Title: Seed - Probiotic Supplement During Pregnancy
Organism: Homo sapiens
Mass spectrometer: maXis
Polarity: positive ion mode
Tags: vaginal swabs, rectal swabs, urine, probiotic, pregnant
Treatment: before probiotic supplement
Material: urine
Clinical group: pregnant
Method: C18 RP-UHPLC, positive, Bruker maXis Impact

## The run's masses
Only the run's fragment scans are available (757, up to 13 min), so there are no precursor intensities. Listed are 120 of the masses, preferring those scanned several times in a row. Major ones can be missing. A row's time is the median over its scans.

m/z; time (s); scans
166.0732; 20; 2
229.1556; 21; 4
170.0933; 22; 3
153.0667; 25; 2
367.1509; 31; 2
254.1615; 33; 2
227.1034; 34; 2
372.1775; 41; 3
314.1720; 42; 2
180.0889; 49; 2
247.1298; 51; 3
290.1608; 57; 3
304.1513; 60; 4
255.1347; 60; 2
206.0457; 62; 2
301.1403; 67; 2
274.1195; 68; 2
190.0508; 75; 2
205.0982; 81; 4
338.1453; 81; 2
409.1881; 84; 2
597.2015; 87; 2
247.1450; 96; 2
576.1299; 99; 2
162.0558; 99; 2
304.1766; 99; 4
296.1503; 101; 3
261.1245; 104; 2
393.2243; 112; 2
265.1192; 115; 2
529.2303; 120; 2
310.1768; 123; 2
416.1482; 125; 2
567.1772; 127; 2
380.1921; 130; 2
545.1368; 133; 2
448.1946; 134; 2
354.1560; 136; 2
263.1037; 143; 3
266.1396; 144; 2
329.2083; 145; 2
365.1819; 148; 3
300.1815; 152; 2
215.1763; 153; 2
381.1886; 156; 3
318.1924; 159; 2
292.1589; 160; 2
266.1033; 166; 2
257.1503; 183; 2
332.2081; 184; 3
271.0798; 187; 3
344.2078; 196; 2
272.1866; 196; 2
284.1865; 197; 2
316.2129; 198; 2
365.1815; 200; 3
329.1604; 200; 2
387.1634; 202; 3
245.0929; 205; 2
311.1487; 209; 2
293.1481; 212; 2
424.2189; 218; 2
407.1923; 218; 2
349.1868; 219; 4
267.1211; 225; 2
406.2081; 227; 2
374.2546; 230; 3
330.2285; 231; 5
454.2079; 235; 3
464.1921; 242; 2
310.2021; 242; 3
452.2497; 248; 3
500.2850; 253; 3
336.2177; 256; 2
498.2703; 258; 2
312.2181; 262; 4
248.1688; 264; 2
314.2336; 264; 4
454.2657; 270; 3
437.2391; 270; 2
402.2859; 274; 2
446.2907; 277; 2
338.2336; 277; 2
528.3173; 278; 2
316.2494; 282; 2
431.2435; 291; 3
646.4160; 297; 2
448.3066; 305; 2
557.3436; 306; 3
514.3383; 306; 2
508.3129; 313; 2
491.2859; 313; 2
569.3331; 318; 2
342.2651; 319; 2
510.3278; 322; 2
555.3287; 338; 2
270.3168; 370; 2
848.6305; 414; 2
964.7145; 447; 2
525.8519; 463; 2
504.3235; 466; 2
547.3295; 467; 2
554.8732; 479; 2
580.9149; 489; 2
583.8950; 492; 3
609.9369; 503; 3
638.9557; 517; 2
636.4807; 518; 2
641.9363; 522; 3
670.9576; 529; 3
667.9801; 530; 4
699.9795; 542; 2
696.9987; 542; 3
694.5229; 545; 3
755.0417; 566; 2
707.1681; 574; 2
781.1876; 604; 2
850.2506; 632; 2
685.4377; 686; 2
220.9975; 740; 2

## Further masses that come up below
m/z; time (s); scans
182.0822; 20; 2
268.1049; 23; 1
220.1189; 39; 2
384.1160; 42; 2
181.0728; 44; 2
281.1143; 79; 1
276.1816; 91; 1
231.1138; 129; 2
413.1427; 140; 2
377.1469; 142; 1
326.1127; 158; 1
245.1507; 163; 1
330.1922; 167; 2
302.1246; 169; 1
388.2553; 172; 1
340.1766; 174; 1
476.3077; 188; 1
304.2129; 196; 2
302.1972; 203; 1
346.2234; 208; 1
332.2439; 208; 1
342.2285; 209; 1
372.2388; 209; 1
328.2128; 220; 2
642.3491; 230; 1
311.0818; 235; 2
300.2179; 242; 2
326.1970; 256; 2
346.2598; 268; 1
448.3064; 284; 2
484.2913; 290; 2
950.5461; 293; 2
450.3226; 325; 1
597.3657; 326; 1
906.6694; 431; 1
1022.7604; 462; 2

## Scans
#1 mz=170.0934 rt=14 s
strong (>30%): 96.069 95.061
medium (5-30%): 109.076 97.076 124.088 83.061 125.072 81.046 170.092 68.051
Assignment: 3-methylhistidine, C7H11N3O2, [M+H]+, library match (level 2). SMILES Cn1cncc1CC(N)C(=O)O Could also be 1-Methyl-L-histidine (Cn1cnc(CC(N)C(=O)O)c1).
Annotated peaks:
- 170.092 = C7H12N3O2+ (precursor)
- 125.072 = C6H9N2O+ (CH3NO lost)
- 109.076 = C6H9N2+ (CH3NO2 lost)
- 97.076 = C5H9N2+ (C2H3NO2 lost)
- 95.061 = C5H7N2+ (C2H5NO2 lost)
- 83.061 = C4H7N2+ (C3H5NO2 lost)
- 81.046 = C4H5N2+ (C3H7NO2 lost)
- 68.051 = C4H6N+

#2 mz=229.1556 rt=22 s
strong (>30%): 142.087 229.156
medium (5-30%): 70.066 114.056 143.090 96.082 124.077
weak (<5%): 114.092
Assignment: Tentatively Tmap, CC(C(=O)N1CCCC1C(=O)[O-])[N+](C)(C)C (C11H21N2O3, [M]+). Estimated probability 0.69.
Possible structures (probability):
- 0.69 Tmap, CC(C(=O)N1CCCC1C(=O)[O-])[N+](C)(C)C as [M]+
- 0.03 C[N+](C)(C)CCC(=O)N1CCCC1C(=O)O as [M]+ (in silico)
- 0.28 something else
Annotated peaks:
- 229.156 = C11H21N2O3+ (precursor)
- 142.087 = C7H12NO2+ (C4H9NO lost)
- 124.077 = C7H10NO+
- 114.092 = C6H12NO+
- 114.056 = C5H8NO2+
- 96.082 = C6H10N+
- 70.066 = C4H8N+

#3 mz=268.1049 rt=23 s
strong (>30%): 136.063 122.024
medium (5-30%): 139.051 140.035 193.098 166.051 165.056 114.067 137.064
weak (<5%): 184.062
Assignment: [M+H]+ of C10H13N5O4; a weak lead is Adenosine, Nc1ncnc2c1ncn2C1OC(CO)C(O)C1O or something close to it. Estimated probability 0.58.
Possible structures for C10H13N5O4 [M+H]+ (probability):
- 0.23 Adenosine, Nc1ncnc2c1ncn2C1OC(CO)C(O)C1O
- 0.77 something else
Annotated peaks:
- 184.062 = C8H10NO4+ (C2H4N4 lost)
- 166.051 = C8H8NO3+
- 140.035 = C6H6NO3+
- 139.051 = C6H7N2O2+
- 136.063 = C5H6N5+
- 122.024 = C6H4NO2+
- 114.067 = C4H8N3O+

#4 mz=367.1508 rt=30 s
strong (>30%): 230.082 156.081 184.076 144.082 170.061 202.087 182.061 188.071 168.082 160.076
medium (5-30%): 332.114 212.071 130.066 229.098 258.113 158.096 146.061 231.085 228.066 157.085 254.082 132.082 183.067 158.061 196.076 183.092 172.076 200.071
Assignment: Tentative: 1-beta-D-Glucopyranosyl-L-tryptophan (C17H22N2O7, [M+H]+), NC(Cc1cn(C2OC(CO)C(O)C(O)C2O)c2ccccc12)C(=O)O, or a close isomer.
Annotated peaks:
- 332.114 = C17H18NO6+ (H2O + NH3 lost)
- 258.113 = C15H16NO3+
- 230.082 = C13H12NO3+
- 229.098 = C13H13N2O2+
- 202.087 = C12H12NO2+
- 200.071 = C12H10NO2+
- 196.076 = C13H10NO+
- 188.071 = C11H10NO2+
- 184.076 = C12H10NO+
- 183.092 = C12H11N2+
- 182.061 = C12H8NO+
- 170.061 = C11H8NO+
- 168.082 = C12H10N+
- 160.076 = C10H10NO+
- 158.096 = C11H12N+
- 156.081 = C11H10N+
- 146.061 = C9H8NO+
- 144.082 = C10H10N+
- 132.082 = C9H10N+
- 130.066 = C9H8N+

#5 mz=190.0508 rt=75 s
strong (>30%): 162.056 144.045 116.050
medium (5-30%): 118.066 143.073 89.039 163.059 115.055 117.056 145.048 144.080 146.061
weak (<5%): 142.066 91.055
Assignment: Level 3: C10H7NO3 | [M+H]+ | Kynurenic acid or isomer | O=C(O)c1cc(=O)c2ccccc2[nH]1 The spectrum does not separate it from 1-oxo-1,2-dihydroisoquinoline-3-carboxylic acid (O=C(O)c1cc2ccccc2c(=O)[nH]1).
Annotated peaks:
- 162.056 = C9H8NO2+ (CO lost)
- 144.045 = C9H6NO+ (CH2O2 lost)
- 116.050 = C8H6N+ (C2H2O3 lost)
- 89.039 = C7H5+

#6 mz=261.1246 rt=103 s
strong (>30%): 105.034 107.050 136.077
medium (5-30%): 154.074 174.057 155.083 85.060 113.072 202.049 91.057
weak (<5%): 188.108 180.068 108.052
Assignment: Likely cyclo(tyrosyl-prolyl), O=C1NC(Cc2ccc(O)cc2)C(=O)N2CCCC12 or a close isomer (C14H16N2O3, [M+H]+). Estimated probability 0.73. Class: Carboxylic acids and derivatives.
Annotated peaks:
- 188.108 = C12H14NO+ (C2H3NO2 lost)
- 174.057 = C10H8NO2+ (C4H9NO lost)
- 155.083 = C7H11N2O2+
- 154.074 = C7H10N2O2+•
- 136.077 = C8H10NO+
- 113.072 = C5H9N2O+
- 107.050 = C7H7O+
- 105.034 = C7H5O+

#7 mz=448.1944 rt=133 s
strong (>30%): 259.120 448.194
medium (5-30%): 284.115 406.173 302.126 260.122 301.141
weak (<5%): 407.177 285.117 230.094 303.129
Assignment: Tentatively NC1=NC2NCC(CNc3ccc(C(=O)NC(CCC(=O)O)C(=O)O)cc3)NC2C(=O)N1 (C19H25N7O6, [M+H]+). Estimated probability 0.58. Class: Carboxylic acids and derivatives.
Possible structures for C19H25N7O6 [M+H]+ (probability):
- 0.58 NC1=NC2NCC(CNc3ccc(C(=O)NC(CCC(=O)O)C(=O)O)cc3)NC2C(=O)N1
- 0.42 something else
Annotated peaks:
- 448.194 = C19H26N7O6+ (precursor)
- 406.173 = C18H24N5O6+ (CH2N2 lost)
- 302.126 = C14H16N5O3+
- 230.094 = C12H12N3O2+

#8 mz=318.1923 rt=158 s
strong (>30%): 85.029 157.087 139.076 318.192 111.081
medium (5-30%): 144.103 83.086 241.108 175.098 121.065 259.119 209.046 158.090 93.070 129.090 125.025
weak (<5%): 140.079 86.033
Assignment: CAR 8:1;O2, C15H27NO6, [M+H]+; acylcarnitine by its class-specific fragments. Only the carbons, unsaturation and extra oxygens of the chain are known.
Annotated peaks:
- 318.192 = C15H28NO6+ (precursor)
- 259.119 = C12H19O6+ (C3H9N lost)
- 241.108 = C12H17O5+
- 175.098 = C8H15O4+
- 157.087 = C8H13O3+
- 144.103 = C7H14NO2+
- 139.076 = C8H11O2+
- 125.025 = C6H5O3+
- 121.065 = C8H9O+
- 111.081 = C7H11O+
- 93.070 = C7H9+
- 85.029 = C4H5O2+
- 83.086 = C6H11+

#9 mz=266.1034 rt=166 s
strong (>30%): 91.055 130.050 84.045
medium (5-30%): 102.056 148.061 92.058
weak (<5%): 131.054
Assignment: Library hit: N-Phenylacetylglutamic acid; C13H15NO5; [M+H]+; O=C(O)CCC(NC(=O)Cc1ccccc1)C(=O)O. A positional isomer or stereoisomer could give the same spectrum.
Annotated peaks:
- 148.061 = C5H10NO4+ (piece *NC(CCC(=O)O)C(=O)O)
- 130.050 = C5H8NO3+
- 102.056 = C4H8NO2+
- 91.055 = C7H7+ benzyl/tropylium
- 84.045 = C4H6NO+

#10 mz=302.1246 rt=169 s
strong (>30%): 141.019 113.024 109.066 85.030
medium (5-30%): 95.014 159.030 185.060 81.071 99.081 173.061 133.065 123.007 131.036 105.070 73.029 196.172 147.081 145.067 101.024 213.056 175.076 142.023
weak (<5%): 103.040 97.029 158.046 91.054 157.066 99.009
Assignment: [M+NH4]+ of C13H16O7. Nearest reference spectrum P-cresol glucuronide, Cc1ccc(OC2OC(C(=O)O)C(O)C(O)C2O)cc1; the fit is partial, so an isomer is as likely. Belongs to Organic oxygen compounds > Organooxygen compounds.
Annotated peaks:
- 213.056 = C13H9O3+
- 185.060 = C12H9O2+
- 175.076 = C11H11O2+
- 173.061 = C11H9O2+
- 159.030 = C6H7O5+
- 158.046 = C6H8NO4+
- 147.081 = C10H11O+
- 141.019 = C6H5O4+
- 133.065 = C9H9O+
- 113.024 = C5H5O3+
- 109.066 = C7H9O+
- 103.040 = C4H7O3+
- 99.009 = C4H3O3+
- 97.029 = C5H5O2+
- 95.014 = C5H3O2+
- 85.030 = C4H5O2+
- 73.029 = C3H5O2+

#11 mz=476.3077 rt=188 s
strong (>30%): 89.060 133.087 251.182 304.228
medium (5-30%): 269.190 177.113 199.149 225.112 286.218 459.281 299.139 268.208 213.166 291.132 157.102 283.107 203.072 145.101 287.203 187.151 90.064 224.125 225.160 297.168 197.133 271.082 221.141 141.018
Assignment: [M+NH4]+ of C20H42O11, probably decaethylene glycol, OCCOCCOCCOCCOCCOCCOCCOCCOCCOCCO. Estimated probability 0.83. Class: Organooxygen compounds.
Possible structures for C20H42O11 [M+NH4]+ (probability):
- 0.83 decaethylene glycol, OCCOCCOCCOCCOCCOCCOCCOCCOCCOCCO
- 0.17 something else
Annotated peaks:
- 459.281 = C20H43O11+ (NH3 lost)
- 251.182 = C19H23+
- 225.112 = C12H17O4+
- 213.166 = C16H21+
- 203.072 = C12H11O3+
- 199.149 = C15H19+
- 197.133 = C15H17+
- 177.113 = C8H17O4+ (piece *CCOCCOCCOCCO)
- 157.102 = C12H13+
- 145.101 = C11H13+
- 133.087 = C6H13O3+ (piece *CCOCCOCCO)
- 89.060 = C4H9O2+ (piece *CCOCCO)

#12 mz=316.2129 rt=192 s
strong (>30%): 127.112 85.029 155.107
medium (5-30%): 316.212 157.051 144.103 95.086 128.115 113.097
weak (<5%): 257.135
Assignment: Fragments are those of a acylcarnitine. Mass fits CAR 9:1;O, C16H29NO5, as [M+H]+.
Annotated peaks:
- 316.212 = C16H30NO5+ (precursor)
- 157.051 = C7H9O4+
- 155.107 = C9H15O2+
- 144.103 = C7H14NO2+
- 127.112 = C8H15O+
- 113.097 = C7H13O+
- 95.086 = C7H11+
- 85.029 = C4H5O2+

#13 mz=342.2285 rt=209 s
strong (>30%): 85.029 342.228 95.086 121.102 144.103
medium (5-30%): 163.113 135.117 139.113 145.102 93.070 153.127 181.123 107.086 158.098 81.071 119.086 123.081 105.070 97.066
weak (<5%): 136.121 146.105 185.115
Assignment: CAR 11:2;O, C18H31NO5, [M+H]+; acylcarnitine by its class-specific fragments. The places of the oxygens and of any double bond are not determined.
Annotated peaks:
- 342.228 = C18H32NO5+ (precursor)
- 181.123 = C11H17O2+
- 163.113 = C11H15O+
- 158.098 = C11H12N+
- 153.127 = C10H17O+
- 145.102 = C11H13+
- 144.103 = C7H14NO2+
- 139.113 = C9H15O+
- 135.117 = C10H15+
- 123.081 = C8H11O+
- 121.102 = C9H13+
- 119.086 = C9H11+
- 107.086 = C8H11+
- 105.070 = C8H9+
- 97.066 = C6H9O+
- 95.086 = C7H11+
- 93.070 = C7H9+
- 85.029 = C4H5O2+
- 81.071 = C6H9+

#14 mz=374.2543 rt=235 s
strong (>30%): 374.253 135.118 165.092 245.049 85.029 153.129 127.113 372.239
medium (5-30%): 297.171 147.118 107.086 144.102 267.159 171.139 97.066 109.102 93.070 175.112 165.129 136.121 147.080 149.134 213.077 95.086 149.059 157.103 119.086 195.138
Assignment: Level 3: CAR 12:1;O2 | C19H35NO6 | [M+H]+.
Annotated peaks:
- 374.253 = C19H36NO6+ (precursor)
- 297.171 = C16H25O5+
- 175.112 = C12H15O+
- 171.139 = C10H19O2+
- 165.129 = C11H17O+
- 165.092 = C10H13O2+
- 153.129 = C10H17O+
- 149.134 = C11H17+
- 147.118 = C11H15+
- 147.080 = C10H11O+
- 144.102 = C7H14NO2+
- 135.118 = C10H15+
- 127.113 = C8H15O+
- 119.086 = C9H11+
- 109.102 = C8H13+
- 107.086 = C8H11+
- 97.066 = C6H9O+
- 95.086 = C7H11+
- 93.070 = C7H9+
- 85.029 = C4H5O2+

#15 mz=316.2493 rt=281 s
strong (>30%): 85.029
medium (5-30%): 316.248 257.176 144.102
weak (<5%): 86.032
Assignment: [M+H]+ of CAR 10:0, C17H33NO4 (rule-based lipid annotation). Branching and the place of the chain on the backbone are not determined.
Annotated peaks:
- 316.248 = C17H34NO4+ (precursor)
- 257.176 = C14H25O4+ (C3H9N lost)
- 144.102 = C7H14NO2+
- 85.029 = C4H5O2+

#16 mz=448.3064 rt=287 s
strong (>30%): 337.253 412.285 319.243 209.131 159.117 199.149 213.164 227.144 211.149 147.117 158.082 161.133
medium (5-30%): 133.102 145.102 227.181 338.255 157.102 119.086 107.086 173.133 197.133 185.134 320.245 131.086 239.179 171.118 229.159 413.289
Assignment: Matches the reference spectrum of glycocholic acid. Formula C26H43NO6, ion [M+H-H2O]+, structure CC(CCC(=O)NCC(=O)O)C1CCC2C3C(O)CC4CC(O)CCC4(C)C3CC(O)C12C. Stereochemistry is not determined. Class: Lipids and lipid-like molecules > Steroids and steroid derivatives.
Annotated peaks:
- 412.285 = C26H38NO3+ (2 H2O lost)
- 337.253 = C24H33O+
- 319.243 = C24H31+
- 239.179 = C18H23+
- 229.159 = C16H21O+
- 227.181 = C17H23+
- 227.144 = C16H19O+
- 213.164 = C16H21+
- 211.149 = C16H19+
- 199.149 = C15H19+
- 197.133 = C15H17+
- 185.134 = C14H17+
- 173.133 = C13H17+
- 171.118 = C13H15+
- 161.133 = C12H17+
- 159.117 = C12H15+
- 158.082 = C7H12NO3+ (piece *C(C)CCC(=O)NCC(=O)O)
- 157.102 = C12H13+
- 147.117 = C11H15+
- 145.102 = C11H13+
- 133.102 = C10H13+
- 119.086 = C9H11+

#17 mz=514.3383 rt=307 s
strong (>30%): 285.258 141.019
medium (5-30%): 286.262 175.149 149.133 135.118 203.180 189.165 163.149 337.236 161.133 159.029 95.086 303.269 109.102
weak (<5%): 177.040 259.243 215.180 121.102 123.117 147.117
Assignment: [M+NH4]+ of C27H44O8; a weak lead is Pregnanediol glucuronide, CC(O)C1CCC2C3CCC4CC(OC5OC(C(=O)O)C(O)C(O)C5O)CCC4(C)C3CCC12C or something close to it. Estimated probability 0.57. Class: Steroids and steroid derivatives.
Annotated peaks:
- 303.269 = C21H35O+
- 285.258 = C21H33+
- 259.243 = C19H31+
- 215.180 = C16H23+
- 203.180 = C15H23+
- 189.165 = C14H21+
- 177.040 = C6H9O6+
- 175.149 = C13H19+
- 163.149 = C12H19+
- 161.133 = C12H17+
- 159.029 = C6H7O5+
- 149.133 = C11H17+
- 147.117 = C11H15+
- 141.019 = C6H5O4+
- 135.118 = C10H15+
- 123.117 = C9H15+
- 121.102 = C9H13+
- 109.102 = C8H13+
- 95.086 = C7H11+

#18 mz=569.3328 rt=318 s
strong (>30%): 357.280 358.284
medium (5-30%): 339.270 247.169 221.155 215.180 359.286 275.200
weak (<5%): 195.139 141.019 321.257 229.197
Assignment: Likely CC(CCC(=O)O)C1CCC2C3C(O)CC4CC(OC5OC(C(=O)O)C(O)C(O)C5O)CCC4(C)C3CCC12C or a close isomer (C30H48O10, [M+H]+). Estimated probability 0.84. Class: Steroids and steroid derivatives.
Annotated peaks:
- 357.280 = C24H37O2+
- 339.270 = C24H35O+
- 247.169 = C16H23O2+
- 229.197 = C17H25+
- 221.155 = C14H21O2+
- 215.180 = C16H23+
- 195.139 = C12H19O2+
- 141.019 = C6H5O4+

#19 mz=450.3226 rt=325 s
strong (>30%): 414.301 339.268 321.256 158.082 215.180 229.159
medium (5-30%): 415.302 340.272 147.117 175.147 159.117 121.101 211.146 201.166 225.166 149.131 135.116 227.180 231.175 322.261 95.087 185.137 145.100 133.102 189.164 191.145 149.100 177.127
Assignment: [M+H]+ of C26H43NO5, probably Glycoursodeoxycholic acid, CC(CCC(=O)NCC(=O)O)C1CCC2C3C(O)CC4CC(O)CCC4(C)C3CCC12C. Estimated probability 0.80. Class: Steroids and steroid derivatives.
Possible structures for C26H43NO5 [M+H]+ (probability):
- 0.80 Glycoursodeoxycholic acid, CC(CCC(=O)NCC(=O)O)C1CCC2C3C(O)CC4CC(O)CCC4(C)C3CCC12C
- 0.03 glycodeoxycholic acid, CC(CCC(=O)NCC(=O)O)C1CCC2C3CCC4CC(O)CCC4(C)C3CC(O)C12C
- 0.17 something else
Annotated peaks:
- 414.301 = C26H40NO3+ (2 H2O lost)
- 231.175 = C16H23O+
- 229.159 = C16H21O+
- 227.180 = C17H23+
- 225.166 = C17H21+
- 215.180 = C16H23+
- 191.145 = C13H19O+
- 189.164 = C14H21+
- 177.127 = C12H17O+
- 159.117 = C12H15+
- 158.082 = C7H12NO3+ (piece *C(C)CCC(=O)NCC(=O)O)
- 147.117 = C11H15+
- 133.102 = C10H13+
- 121.101 = C9H13+

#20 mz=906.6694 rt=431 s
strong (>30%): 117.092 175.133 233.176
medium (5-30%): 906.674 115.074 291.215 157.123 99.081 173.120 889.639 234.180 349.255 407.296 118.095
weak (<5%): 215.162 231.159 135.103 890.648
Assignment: [M+NH4]+ of C45H92O16, probably CC(O)COC(C)COC(C)COC(C)COC(C)COC(C)COC(C)COC(C)COC(C)COC(C)COC(C)COC(C)COC(C)COC(C)COC(C)CO. Estimated probability 0.74.
Possible structures for C45H92O16 [M+NH4]+ (probability):
- 0.74 CC(O)COC(C)COC(C)COC(C)COC(C)COC(C)COC(C)COC(C)COC(C)COC(C)COC(C)COC(C)COC(C)COC(C)COC(C)CO
- 0.26 something else
Annotated peaks:
- 906.674 = C45H96NO16+ (precursor)
- 890.648 = C44H92NO16+ (CH4 lost)
- 407.296 = C28H39O2+
- 349.255 = C25H33O+
- 233.176 = C12H25O4+
- 231.159 = C12H23O4+
- 175.133 = C9H19O3+
- 173.120 = C12H15N+•
- 157.123 = C9H17O2+
- 135.103 = C6H15O3+
- 117.092 = C6H13O2+
- 99.081 = C6H11O+

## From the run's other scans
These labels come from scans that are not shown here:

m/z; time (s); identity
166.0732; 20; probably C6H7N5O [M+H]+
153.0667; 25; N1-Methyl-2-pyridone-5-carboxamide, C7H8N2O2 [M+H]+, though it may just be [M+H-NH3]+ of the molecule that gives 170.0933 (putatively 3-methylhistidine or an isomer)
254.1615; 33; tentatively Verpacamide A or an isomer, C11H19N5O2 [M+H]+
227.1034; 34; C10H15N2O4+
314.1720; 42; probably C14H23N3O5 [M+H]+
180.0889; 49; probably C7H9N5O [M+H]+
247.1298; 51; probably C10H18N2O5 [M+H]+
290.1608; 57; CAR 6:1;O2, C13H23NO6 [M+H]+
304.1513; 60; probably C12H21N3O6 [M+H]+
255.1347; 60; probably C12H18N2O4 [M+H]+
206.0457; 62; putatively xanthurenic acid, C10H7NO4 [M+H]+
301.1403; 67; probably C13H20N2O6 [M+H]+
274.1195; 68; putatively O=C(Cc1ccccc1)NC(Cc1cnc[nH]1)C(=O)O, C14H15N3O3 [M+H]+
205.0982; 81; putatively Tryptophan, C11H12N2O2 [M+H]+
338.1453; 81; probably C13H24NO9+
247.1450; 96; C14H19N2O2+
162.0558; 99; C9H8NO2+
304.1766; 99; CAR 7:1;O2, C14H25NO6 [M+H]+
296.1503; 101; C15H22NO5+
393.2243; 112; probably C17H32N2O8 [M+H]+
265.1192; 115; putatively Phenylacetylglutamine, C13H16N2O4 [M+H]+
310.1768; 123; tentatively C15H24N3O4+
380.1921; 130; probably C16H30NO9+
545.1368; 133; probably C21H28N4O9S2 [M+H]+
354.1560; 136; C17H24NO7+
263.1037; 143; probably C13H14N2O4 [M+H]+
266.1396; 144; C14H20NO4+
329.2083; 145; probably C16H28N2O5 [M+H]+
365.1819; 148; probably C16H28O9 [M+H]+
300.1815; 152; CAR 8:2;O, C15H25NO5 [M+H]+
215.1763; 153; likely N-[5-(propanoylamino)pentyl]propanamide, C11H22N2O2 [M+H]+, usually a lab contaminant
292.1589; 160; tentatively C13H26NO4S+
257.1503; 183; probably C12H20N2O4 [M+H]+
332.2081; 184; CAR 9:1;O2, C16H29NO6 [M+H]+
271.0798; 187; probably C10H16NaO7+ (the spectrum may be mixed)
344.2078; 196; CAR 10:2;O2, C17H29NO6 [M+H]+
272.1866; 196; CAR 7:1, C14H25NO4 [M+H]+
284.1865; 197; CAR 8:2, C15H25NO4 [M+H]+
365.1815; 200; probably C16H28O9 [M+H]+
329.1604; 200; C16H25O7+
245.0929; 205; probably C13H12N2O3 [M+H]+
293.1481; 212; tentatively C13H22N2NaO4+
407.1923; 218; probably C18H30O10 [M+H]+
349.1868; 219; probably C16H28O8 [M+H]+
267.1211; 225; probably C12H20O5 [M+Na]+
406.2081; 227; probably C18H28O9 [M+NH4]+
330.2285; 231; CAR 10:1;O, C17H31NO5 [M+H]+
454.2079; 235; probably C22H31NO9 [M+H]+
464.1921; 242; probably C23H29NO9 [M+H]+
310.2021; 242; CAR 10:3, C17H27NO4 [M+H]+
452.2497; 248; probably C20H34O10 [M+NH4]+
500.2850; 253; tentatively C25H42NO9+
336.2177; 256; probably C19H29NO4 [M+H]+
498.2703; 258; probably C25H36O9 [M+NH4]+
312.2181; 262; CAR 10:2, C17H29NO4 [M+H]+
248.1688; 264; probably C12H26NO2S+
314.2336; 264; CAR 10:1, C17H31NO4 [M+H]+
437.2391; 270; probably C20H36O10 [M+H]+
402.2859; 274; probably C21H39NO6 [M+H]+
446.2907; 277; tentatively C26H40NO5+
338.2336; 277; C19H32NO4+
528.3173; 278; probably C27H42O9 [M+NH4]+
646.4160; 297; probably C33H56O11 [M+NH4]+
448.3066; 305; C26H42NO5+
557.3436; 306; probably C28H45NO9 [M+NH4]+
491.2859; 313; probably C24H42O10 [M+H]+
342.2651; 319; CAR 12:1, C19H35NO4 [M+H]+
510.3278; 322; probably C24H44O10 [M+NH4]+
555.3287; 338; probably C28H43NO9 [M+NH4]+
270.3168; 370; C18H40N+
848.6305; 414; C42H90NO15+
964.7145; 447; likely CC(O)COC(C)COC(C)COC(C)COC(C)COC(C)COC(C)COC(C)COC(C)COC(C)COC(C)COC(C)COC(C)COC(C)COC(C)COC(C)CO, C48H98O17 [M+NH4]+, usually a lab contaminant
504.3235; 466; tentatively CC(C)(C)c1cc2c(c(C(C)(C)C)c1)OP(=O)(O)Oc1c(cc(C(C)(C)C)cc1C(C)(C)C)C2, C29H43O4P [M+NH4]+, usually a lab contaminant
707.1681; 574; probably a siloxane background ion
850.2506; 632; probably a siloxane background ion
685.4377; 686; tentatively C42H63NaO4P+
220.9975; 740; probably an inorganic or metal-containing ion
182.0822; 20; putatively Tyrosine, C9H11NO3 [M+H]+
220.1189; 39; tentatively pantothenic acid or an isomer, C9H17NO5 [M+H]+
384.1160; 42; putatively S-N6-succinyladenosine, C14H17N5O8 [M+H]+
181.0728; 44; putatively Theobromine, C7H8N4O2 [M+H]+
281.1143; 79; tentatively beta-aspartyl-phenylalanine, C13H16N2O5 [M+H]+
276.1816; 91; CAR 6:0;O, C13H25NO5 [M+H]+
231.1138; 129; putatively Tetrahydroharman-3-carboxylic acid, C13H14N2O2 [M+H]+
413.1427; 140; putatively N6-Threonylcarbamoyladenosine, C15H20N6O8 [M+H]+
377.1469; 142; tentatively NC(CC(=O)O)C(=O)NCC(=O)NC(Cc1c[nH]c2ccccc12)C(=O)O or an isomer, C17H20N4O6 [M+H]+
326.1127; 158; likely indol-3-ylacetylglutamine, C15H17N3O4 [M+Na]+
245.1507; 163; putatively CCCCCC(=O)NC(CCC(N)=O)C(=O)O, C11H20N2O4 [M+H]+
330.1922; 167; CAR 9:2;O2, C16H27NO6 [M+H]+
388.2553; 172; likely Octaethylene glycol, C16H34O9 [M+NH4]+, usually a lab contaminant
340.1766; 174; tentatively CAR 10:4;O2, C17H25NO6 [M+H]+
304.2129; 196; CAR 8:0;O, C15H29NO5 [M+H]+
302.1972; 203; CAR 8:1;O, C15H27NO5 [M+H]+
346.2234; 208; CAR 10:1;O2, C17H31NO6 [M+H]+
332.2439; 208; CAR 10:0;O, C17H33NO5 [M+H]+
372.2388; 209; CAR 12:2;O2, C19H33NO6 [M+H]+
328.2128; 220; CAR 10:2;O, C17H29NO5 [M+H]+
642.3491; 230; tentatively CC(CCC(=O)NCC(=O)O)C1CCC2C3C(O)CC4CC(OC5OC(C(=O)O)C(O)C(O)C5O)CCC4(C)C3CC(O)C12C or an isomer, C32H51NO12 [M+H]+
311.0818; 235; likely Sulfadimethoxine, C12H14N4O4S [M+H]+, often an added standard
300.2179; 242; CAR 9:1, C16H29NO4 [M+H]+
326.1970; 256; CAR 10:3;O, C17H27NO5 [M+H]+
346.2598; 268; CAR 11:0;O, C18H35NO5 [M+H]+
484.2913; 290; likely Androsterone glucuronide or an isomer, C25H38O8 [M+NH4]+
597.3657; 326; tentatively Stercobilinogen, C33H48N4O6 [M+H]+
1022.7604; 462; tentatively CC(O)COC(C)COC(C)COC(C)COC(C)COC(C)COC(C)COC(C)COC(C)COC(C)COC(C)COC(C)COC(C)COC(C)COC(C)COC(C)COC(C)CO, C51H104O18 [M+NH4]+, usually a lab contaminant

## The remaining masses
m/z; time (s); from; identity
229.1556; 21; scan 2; tentatively Tmap, C11H21N2O3 [M]+
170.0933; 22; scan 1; putatively 3-methylhistidine or an isomer, C7H11N3O2 [M+H]+
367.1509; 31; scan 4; tentatively 1-beta-D-Glucopyranosyl-L-tryptophan or an isomer, C17H22N2O7 [M+H]+
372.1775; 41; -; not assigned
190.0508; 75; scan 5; tentatively Kynurenic acid or an isomer, C10H7NO3 [M+H]+
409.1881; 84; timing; probably [2M+H]+ of the molecule that gives 205.0982 (putatively Tryptophan)
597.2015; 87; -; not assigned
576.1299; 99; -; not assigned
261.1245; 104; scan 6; likely cyclo(tyrosyl-prolyl) or an isomer, C14H16N2O3 [M+H]+
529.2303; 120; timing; probably [2M+H]+ of the molecule that gives 265.1192 (putatively Phenylacetylglutamine)
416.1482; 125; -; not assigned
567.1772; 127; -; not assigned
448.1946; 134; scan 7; tentatively NC1=NC2NCC(CNc3ccc(C(=O)NC(CCC(=O)O)C(=O)O)cc3)NC2C(=O)N1, C19H25N7O6 [M+H]+
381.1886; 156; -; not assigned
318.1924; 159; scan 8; CAR 8:1;O2, C15H27NO6 [M+H]+
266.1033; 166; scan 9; putatively N-Phenylacetylglutamic acid, C13H15NO5 [M+H]+
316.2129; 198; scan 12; CAR 9:1;O, C16H29NO5 [M+H]+
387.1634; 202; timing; probably [M+Na]+ of the molecule that gives 365.1815 (C16H28O9)
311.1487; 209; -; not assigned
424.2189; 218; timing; probably [M+NH4]+ of the molecule that gives 407.1923 (C18H30O10)
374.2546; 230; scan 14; CAR 12:1;O2, C19H35NO6 [M+H]+
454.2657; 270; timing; probably [M+NH4]+ of the molecule that gives 437.2391 (C20H36O10)
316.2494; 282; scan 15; CAR 10:0, C17H33NO4 [M+H]+
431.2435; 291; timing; probably [M+H-2H2O]+ of the molecule that gives 484.2913 (likely Androsterone glucuronide or an isomer)
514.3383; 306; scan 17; tentatively Pregnanediol glucuronide or an isomer, C27H44O8 [M+NH4]+
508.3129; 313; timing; probably [M+NH4]+ of the molecule that gives 491.2859 (C24H42O10)
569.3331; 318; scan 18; likely CC(CCC(=O)O)C1CCC2C3C(O)CC4CC(OC5OC(C(=O)O)C(O)C(O)C5O)CCC4(C)C3CCC12C or an isomer, C30H48O10 [M+H]+
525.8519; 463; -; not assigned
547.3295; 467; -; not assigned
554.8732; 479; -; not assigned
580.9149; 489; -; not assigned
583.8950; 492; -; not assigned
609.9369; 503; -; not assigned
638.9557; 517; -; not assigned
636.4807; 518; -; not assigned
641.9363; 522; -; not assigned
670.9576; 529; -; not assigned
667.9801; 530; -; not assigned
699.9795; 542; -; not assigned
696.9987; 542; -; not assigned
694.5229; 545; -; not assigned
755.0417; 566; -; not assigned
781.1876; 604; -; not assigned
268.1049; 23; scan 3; tentatively Adenosine or an isomer, C10H13N5O4 [M+H]+
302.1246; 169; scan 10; tentatively P-cresol glucuronide or an isomer, C13H16O7 [M+NH4]+
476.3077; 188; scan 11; likely decaethylene glycol, C20H42O11 [M+NH4]+, usually a lab contaminant
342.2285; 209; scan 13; CAR 11:2;O, C18H31NO5 [M+H]+
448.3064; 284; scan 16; putatively glycocholic acid, C26H43NO6 [M+H-H2O]+
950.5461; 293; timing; probably [2M+NH4]+ of the molecule that gives 484.2913 (likely Androsterone glucuronide or an isomer)
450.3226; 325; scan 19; likely Glycoursodeoxycholic acid, C26H43NO5 [M+H]+
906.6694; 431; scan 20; likely CC(O)COC(C)COC(C)COC(C)COC(C)COC(C)COC(C)COC(C)COC(C)COC(C)COC(C)COC(C)COC(C)COC(C)COC(C)CO, C45H92O16 [M+NH4]+, usually a lab contaminant

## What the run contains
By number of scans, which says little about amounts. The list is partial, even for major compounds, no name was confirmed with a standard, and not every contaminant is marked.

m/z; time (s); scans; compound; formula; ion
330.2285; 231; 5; CAR 10:1;O; C17H31NO5; [M+H]+
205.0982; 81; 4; putatively Tryptophan; C11H12N2O2; [M+H]+
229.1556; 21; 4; tentatively Tmap; C11H21N2O3; [M]+
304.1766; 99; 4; CAR 7:1;O2; C14H25NO6; [M+H]+
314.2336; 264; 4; CAR 10:1; C17H31NO4; [M+H]+
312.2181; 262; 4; CAR 10:2; C17H29NO4; [M+H]+
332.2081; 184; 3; CAR 9:1;O2; C16H29NO6; [M+H]+
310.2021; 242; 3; CAR 10:3; C17H27NO4; [M+H]+
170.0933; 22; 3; putatively 3-methylhistidine or an isomer; C7H11N3O2; [M+H]+
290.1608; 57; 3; CAR 6:1;O2; C13H23NO6; [M+H]+
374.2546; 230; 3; CAR 12:1;O2; C19H35NO6; [M+H]+
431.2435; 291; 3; likely Androsterone glucuronide or an isomer; C25H38O8; probably [M+H-2H2O]+
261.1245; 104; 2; likely cyclo(tyrosyl-prolyl) or an isomer; C14H16N2O3; [M+H]+
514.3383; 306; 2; tentatively Pregnanediol glucuronide or an isomer; C27H44O8; [M+NH4]+
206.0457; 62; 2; putatively xanthurenic acid; C10H7NO4; [M+H]+
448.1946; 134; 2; tentatively NC1=NC2NCC(CNc3ccc(C(=O)NC(CCC(=O)O)C(=O)O)cc3)NC2C(=O)N1; C19H25N7O6; [M+H]+
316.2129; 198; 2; CAR 9:1;O; C16H29NO5; [M+H]+
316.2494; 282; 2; CAR 10:0; C17H33NO4; [M+H]+
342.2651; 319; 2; CAR 12:1; C19H35NO4; [M+H]+
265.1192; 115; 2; putatively Phenylacetylglutamine; C13H16N2O4; [M+H]+
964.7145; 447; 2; likely CC(O)COC(C)COC(C)COC(C)COC(C)COC(C)COC(C)COC(C)COC(C)COC(C)COC(C)COC(C)COC(C)COC(C)COC(C)COC(C)CO, usually a lab contaminant; C48H98O17; [M+NH4]+
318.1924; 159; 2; CAR 8:1;O2; C15H27NO6; [M+H]+
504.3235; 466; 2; tentatively CC(C)(C)c1cc2c(c(C(C)(C)C)c1)OP(=O)(O)Oc1c(cc(C(C)(C)C)cc1C(C)(C)C)C2, usually a lab contaminant; C29H43O4P; [M+NH4]+
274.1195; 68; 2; putatively O=C(Cc1ccccc1)NC(Cc1cnc[nH]1)C(=O)O; C14H15N3O3; [M+H]+
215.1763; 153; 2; likely N-[5-(propanoylamino)pentyl]propanamide, usually a lab contaminant; C11H22N2O2; [M+H]+
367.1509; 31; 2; tentatively 1-beta-D-Glucopyranosyl-L-tryptophan or an isomer; C17H22N2O7; [M+H]+
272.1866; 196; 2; CAR 7:1; C14H25NO4; [M+H]+
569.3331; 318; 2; likely CC(CCC(=O)O)C1CCC2C3C(O)CC4CC(OC5OC(C(=O)O)C(O)C(O)C5O)CCC4(C)C3CCC12C or an isomer; C30H48O10; [M+H]+
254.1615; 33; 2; tentatively Verpacamide A or an isomer; C11H19N5O2; [M+H]+
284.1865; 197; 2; CAR 8:2; C15H25NO4; [M+H]+
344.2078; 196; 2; CAR 10:2;O2; C17H29NO6; [M+H]+
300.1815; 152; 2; CAR 8:2;O; C15H25NO5; [M+H]+
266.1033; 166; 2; putatively N-Phenylacetylglutamic acid; C13H15NO5; [M+H]+
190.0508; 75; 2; tentatively Kynurenic acid or an isomer; C10H7NO3; [M+H]+
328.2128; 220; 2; CAR 10:2;O; C17H29NO5; [M+H]+
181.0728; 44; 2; putatively Theobromine; C7H8N4O2; [M+H]+
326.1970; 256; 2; CAR 10:3;O; C17H27NO5; [M+H]+
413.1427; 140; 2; putatively N6-Threonylcarbamoyladenosine; C15H20N6O8; [M+H]+
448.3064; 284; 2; putatively glycocholic acid; C26H43NO6; [M+H-H2O]+
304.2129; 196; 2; CAR 8:0;O; C15H29NO5; [M+H]+
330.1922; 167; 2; CAR 9:2;O2; C16H27NO6; [M+H]+
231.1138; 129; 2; putatively Tetrahydroharman-3-carboxylic acid; C13H14N2O2; [M+H]+
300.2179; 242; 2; CAR 9:1; C16H29NO4; [M+H]+
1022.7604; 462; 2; tentatively CC(O)COC(C)COC(C)COC(C)COC(C)COC(C)COC(C)COC(C)COC(C)COC(C)COC(C)COC(C)COC(C)COC(C)COC(C)COC(C)COC(C)CO, usually a lab contaminant; C51H104O18; [M+NH4]+
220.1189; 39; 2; tentatively pantothenic acid or an isomer; C9H17NO5; [M+H]+
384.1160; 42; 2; putatively S-N6-succinyladenosine; C14H17N5O8; [M+H]+
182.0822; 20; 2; putatively Tyrosine; C9H11NO3; [M+H]+
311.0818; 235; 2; likely Sulfadimethoxine, often an added standard; C12H14N4O4S; [M+H]+
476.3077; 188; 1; likely decaethylene glycol, usually a lab contaminant; C20H42O11; [M+NH4]+
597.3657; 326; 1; tentatively Stercobilinogen; C33H48N4O6; [M+H]+
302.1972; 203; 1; CAR 8:1;O; C15H27NO5; [M+H]+
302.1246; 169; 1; tentatively P-cresol glucuronide or an isomer; C13H16O7; [M+NH4]+
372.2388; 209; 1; CAR 12:2;O2; C19H33NO6; [M+H]+
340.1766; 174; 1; tentatively CAR 10:4;O2; C17H25NO6; [M+H]+
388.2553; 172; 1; likely Octaethylene glycol, usually a lab contaminant; C16H34O9; [M+NH4]+
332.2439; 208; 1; CAR 10:0;O; C17H33NO5; [M+H]+
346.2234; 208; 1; CAR 10:1;O2; C17H31NO6; [M+H]+
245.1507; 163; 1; putatively CCCCCC(=O)NC(CCC(N)=O)C(=O)O; C11H20N2O4; [M+H]+
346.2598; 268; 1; CAR 11:0;O; C18H35NO5; [M+H]+
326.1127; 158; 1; likely indol-3-ylacetylglutamine; C15H17N3O4; [M+Na]+
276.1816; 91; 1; CAR 6:0;O; C13H25NO5; [M+H]+
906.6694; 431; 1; likely CC(O)COC(C)COC(C)COC(C)COC(C)COC(C)COC(C)COC(C)COC(C)COC(C)COC(C)COC(C)COC(C)COC(C)COC(C)CO, usually a lab contaminant; C45H92O16; [M+NH4]+
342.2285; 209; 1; CAR 11:2;O; C18H31NO5; [M+H]+
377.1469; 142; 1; tentatively NC(CC(=O)O)C(=O)NCC(=O)NC(Cc1c[nH]c2ccccc12)C(=O)O or an isomer; C17H20N4O6; [M+H]+
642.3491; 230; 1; tentatively CC(CCC(=O)NCC(=O)O)C1CCC2C3C(O)CC4CC(OC5OC(C(=O)O)C(O)C(O)C5O)CCC4(C)C3CC(O)C12C or an isomer; C32H51NO12; [M+H]+
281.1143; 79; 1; tentatively beta-aspartyl-phenylalanine; C13H16N2O5; [M+H]+
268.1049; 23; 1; tentatively Adenosine or an isomer; C10H13N5O4; [M+H]+
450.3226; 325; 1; likely Glycoursodeoxycholic acid; C26H43NO5; [M+H]+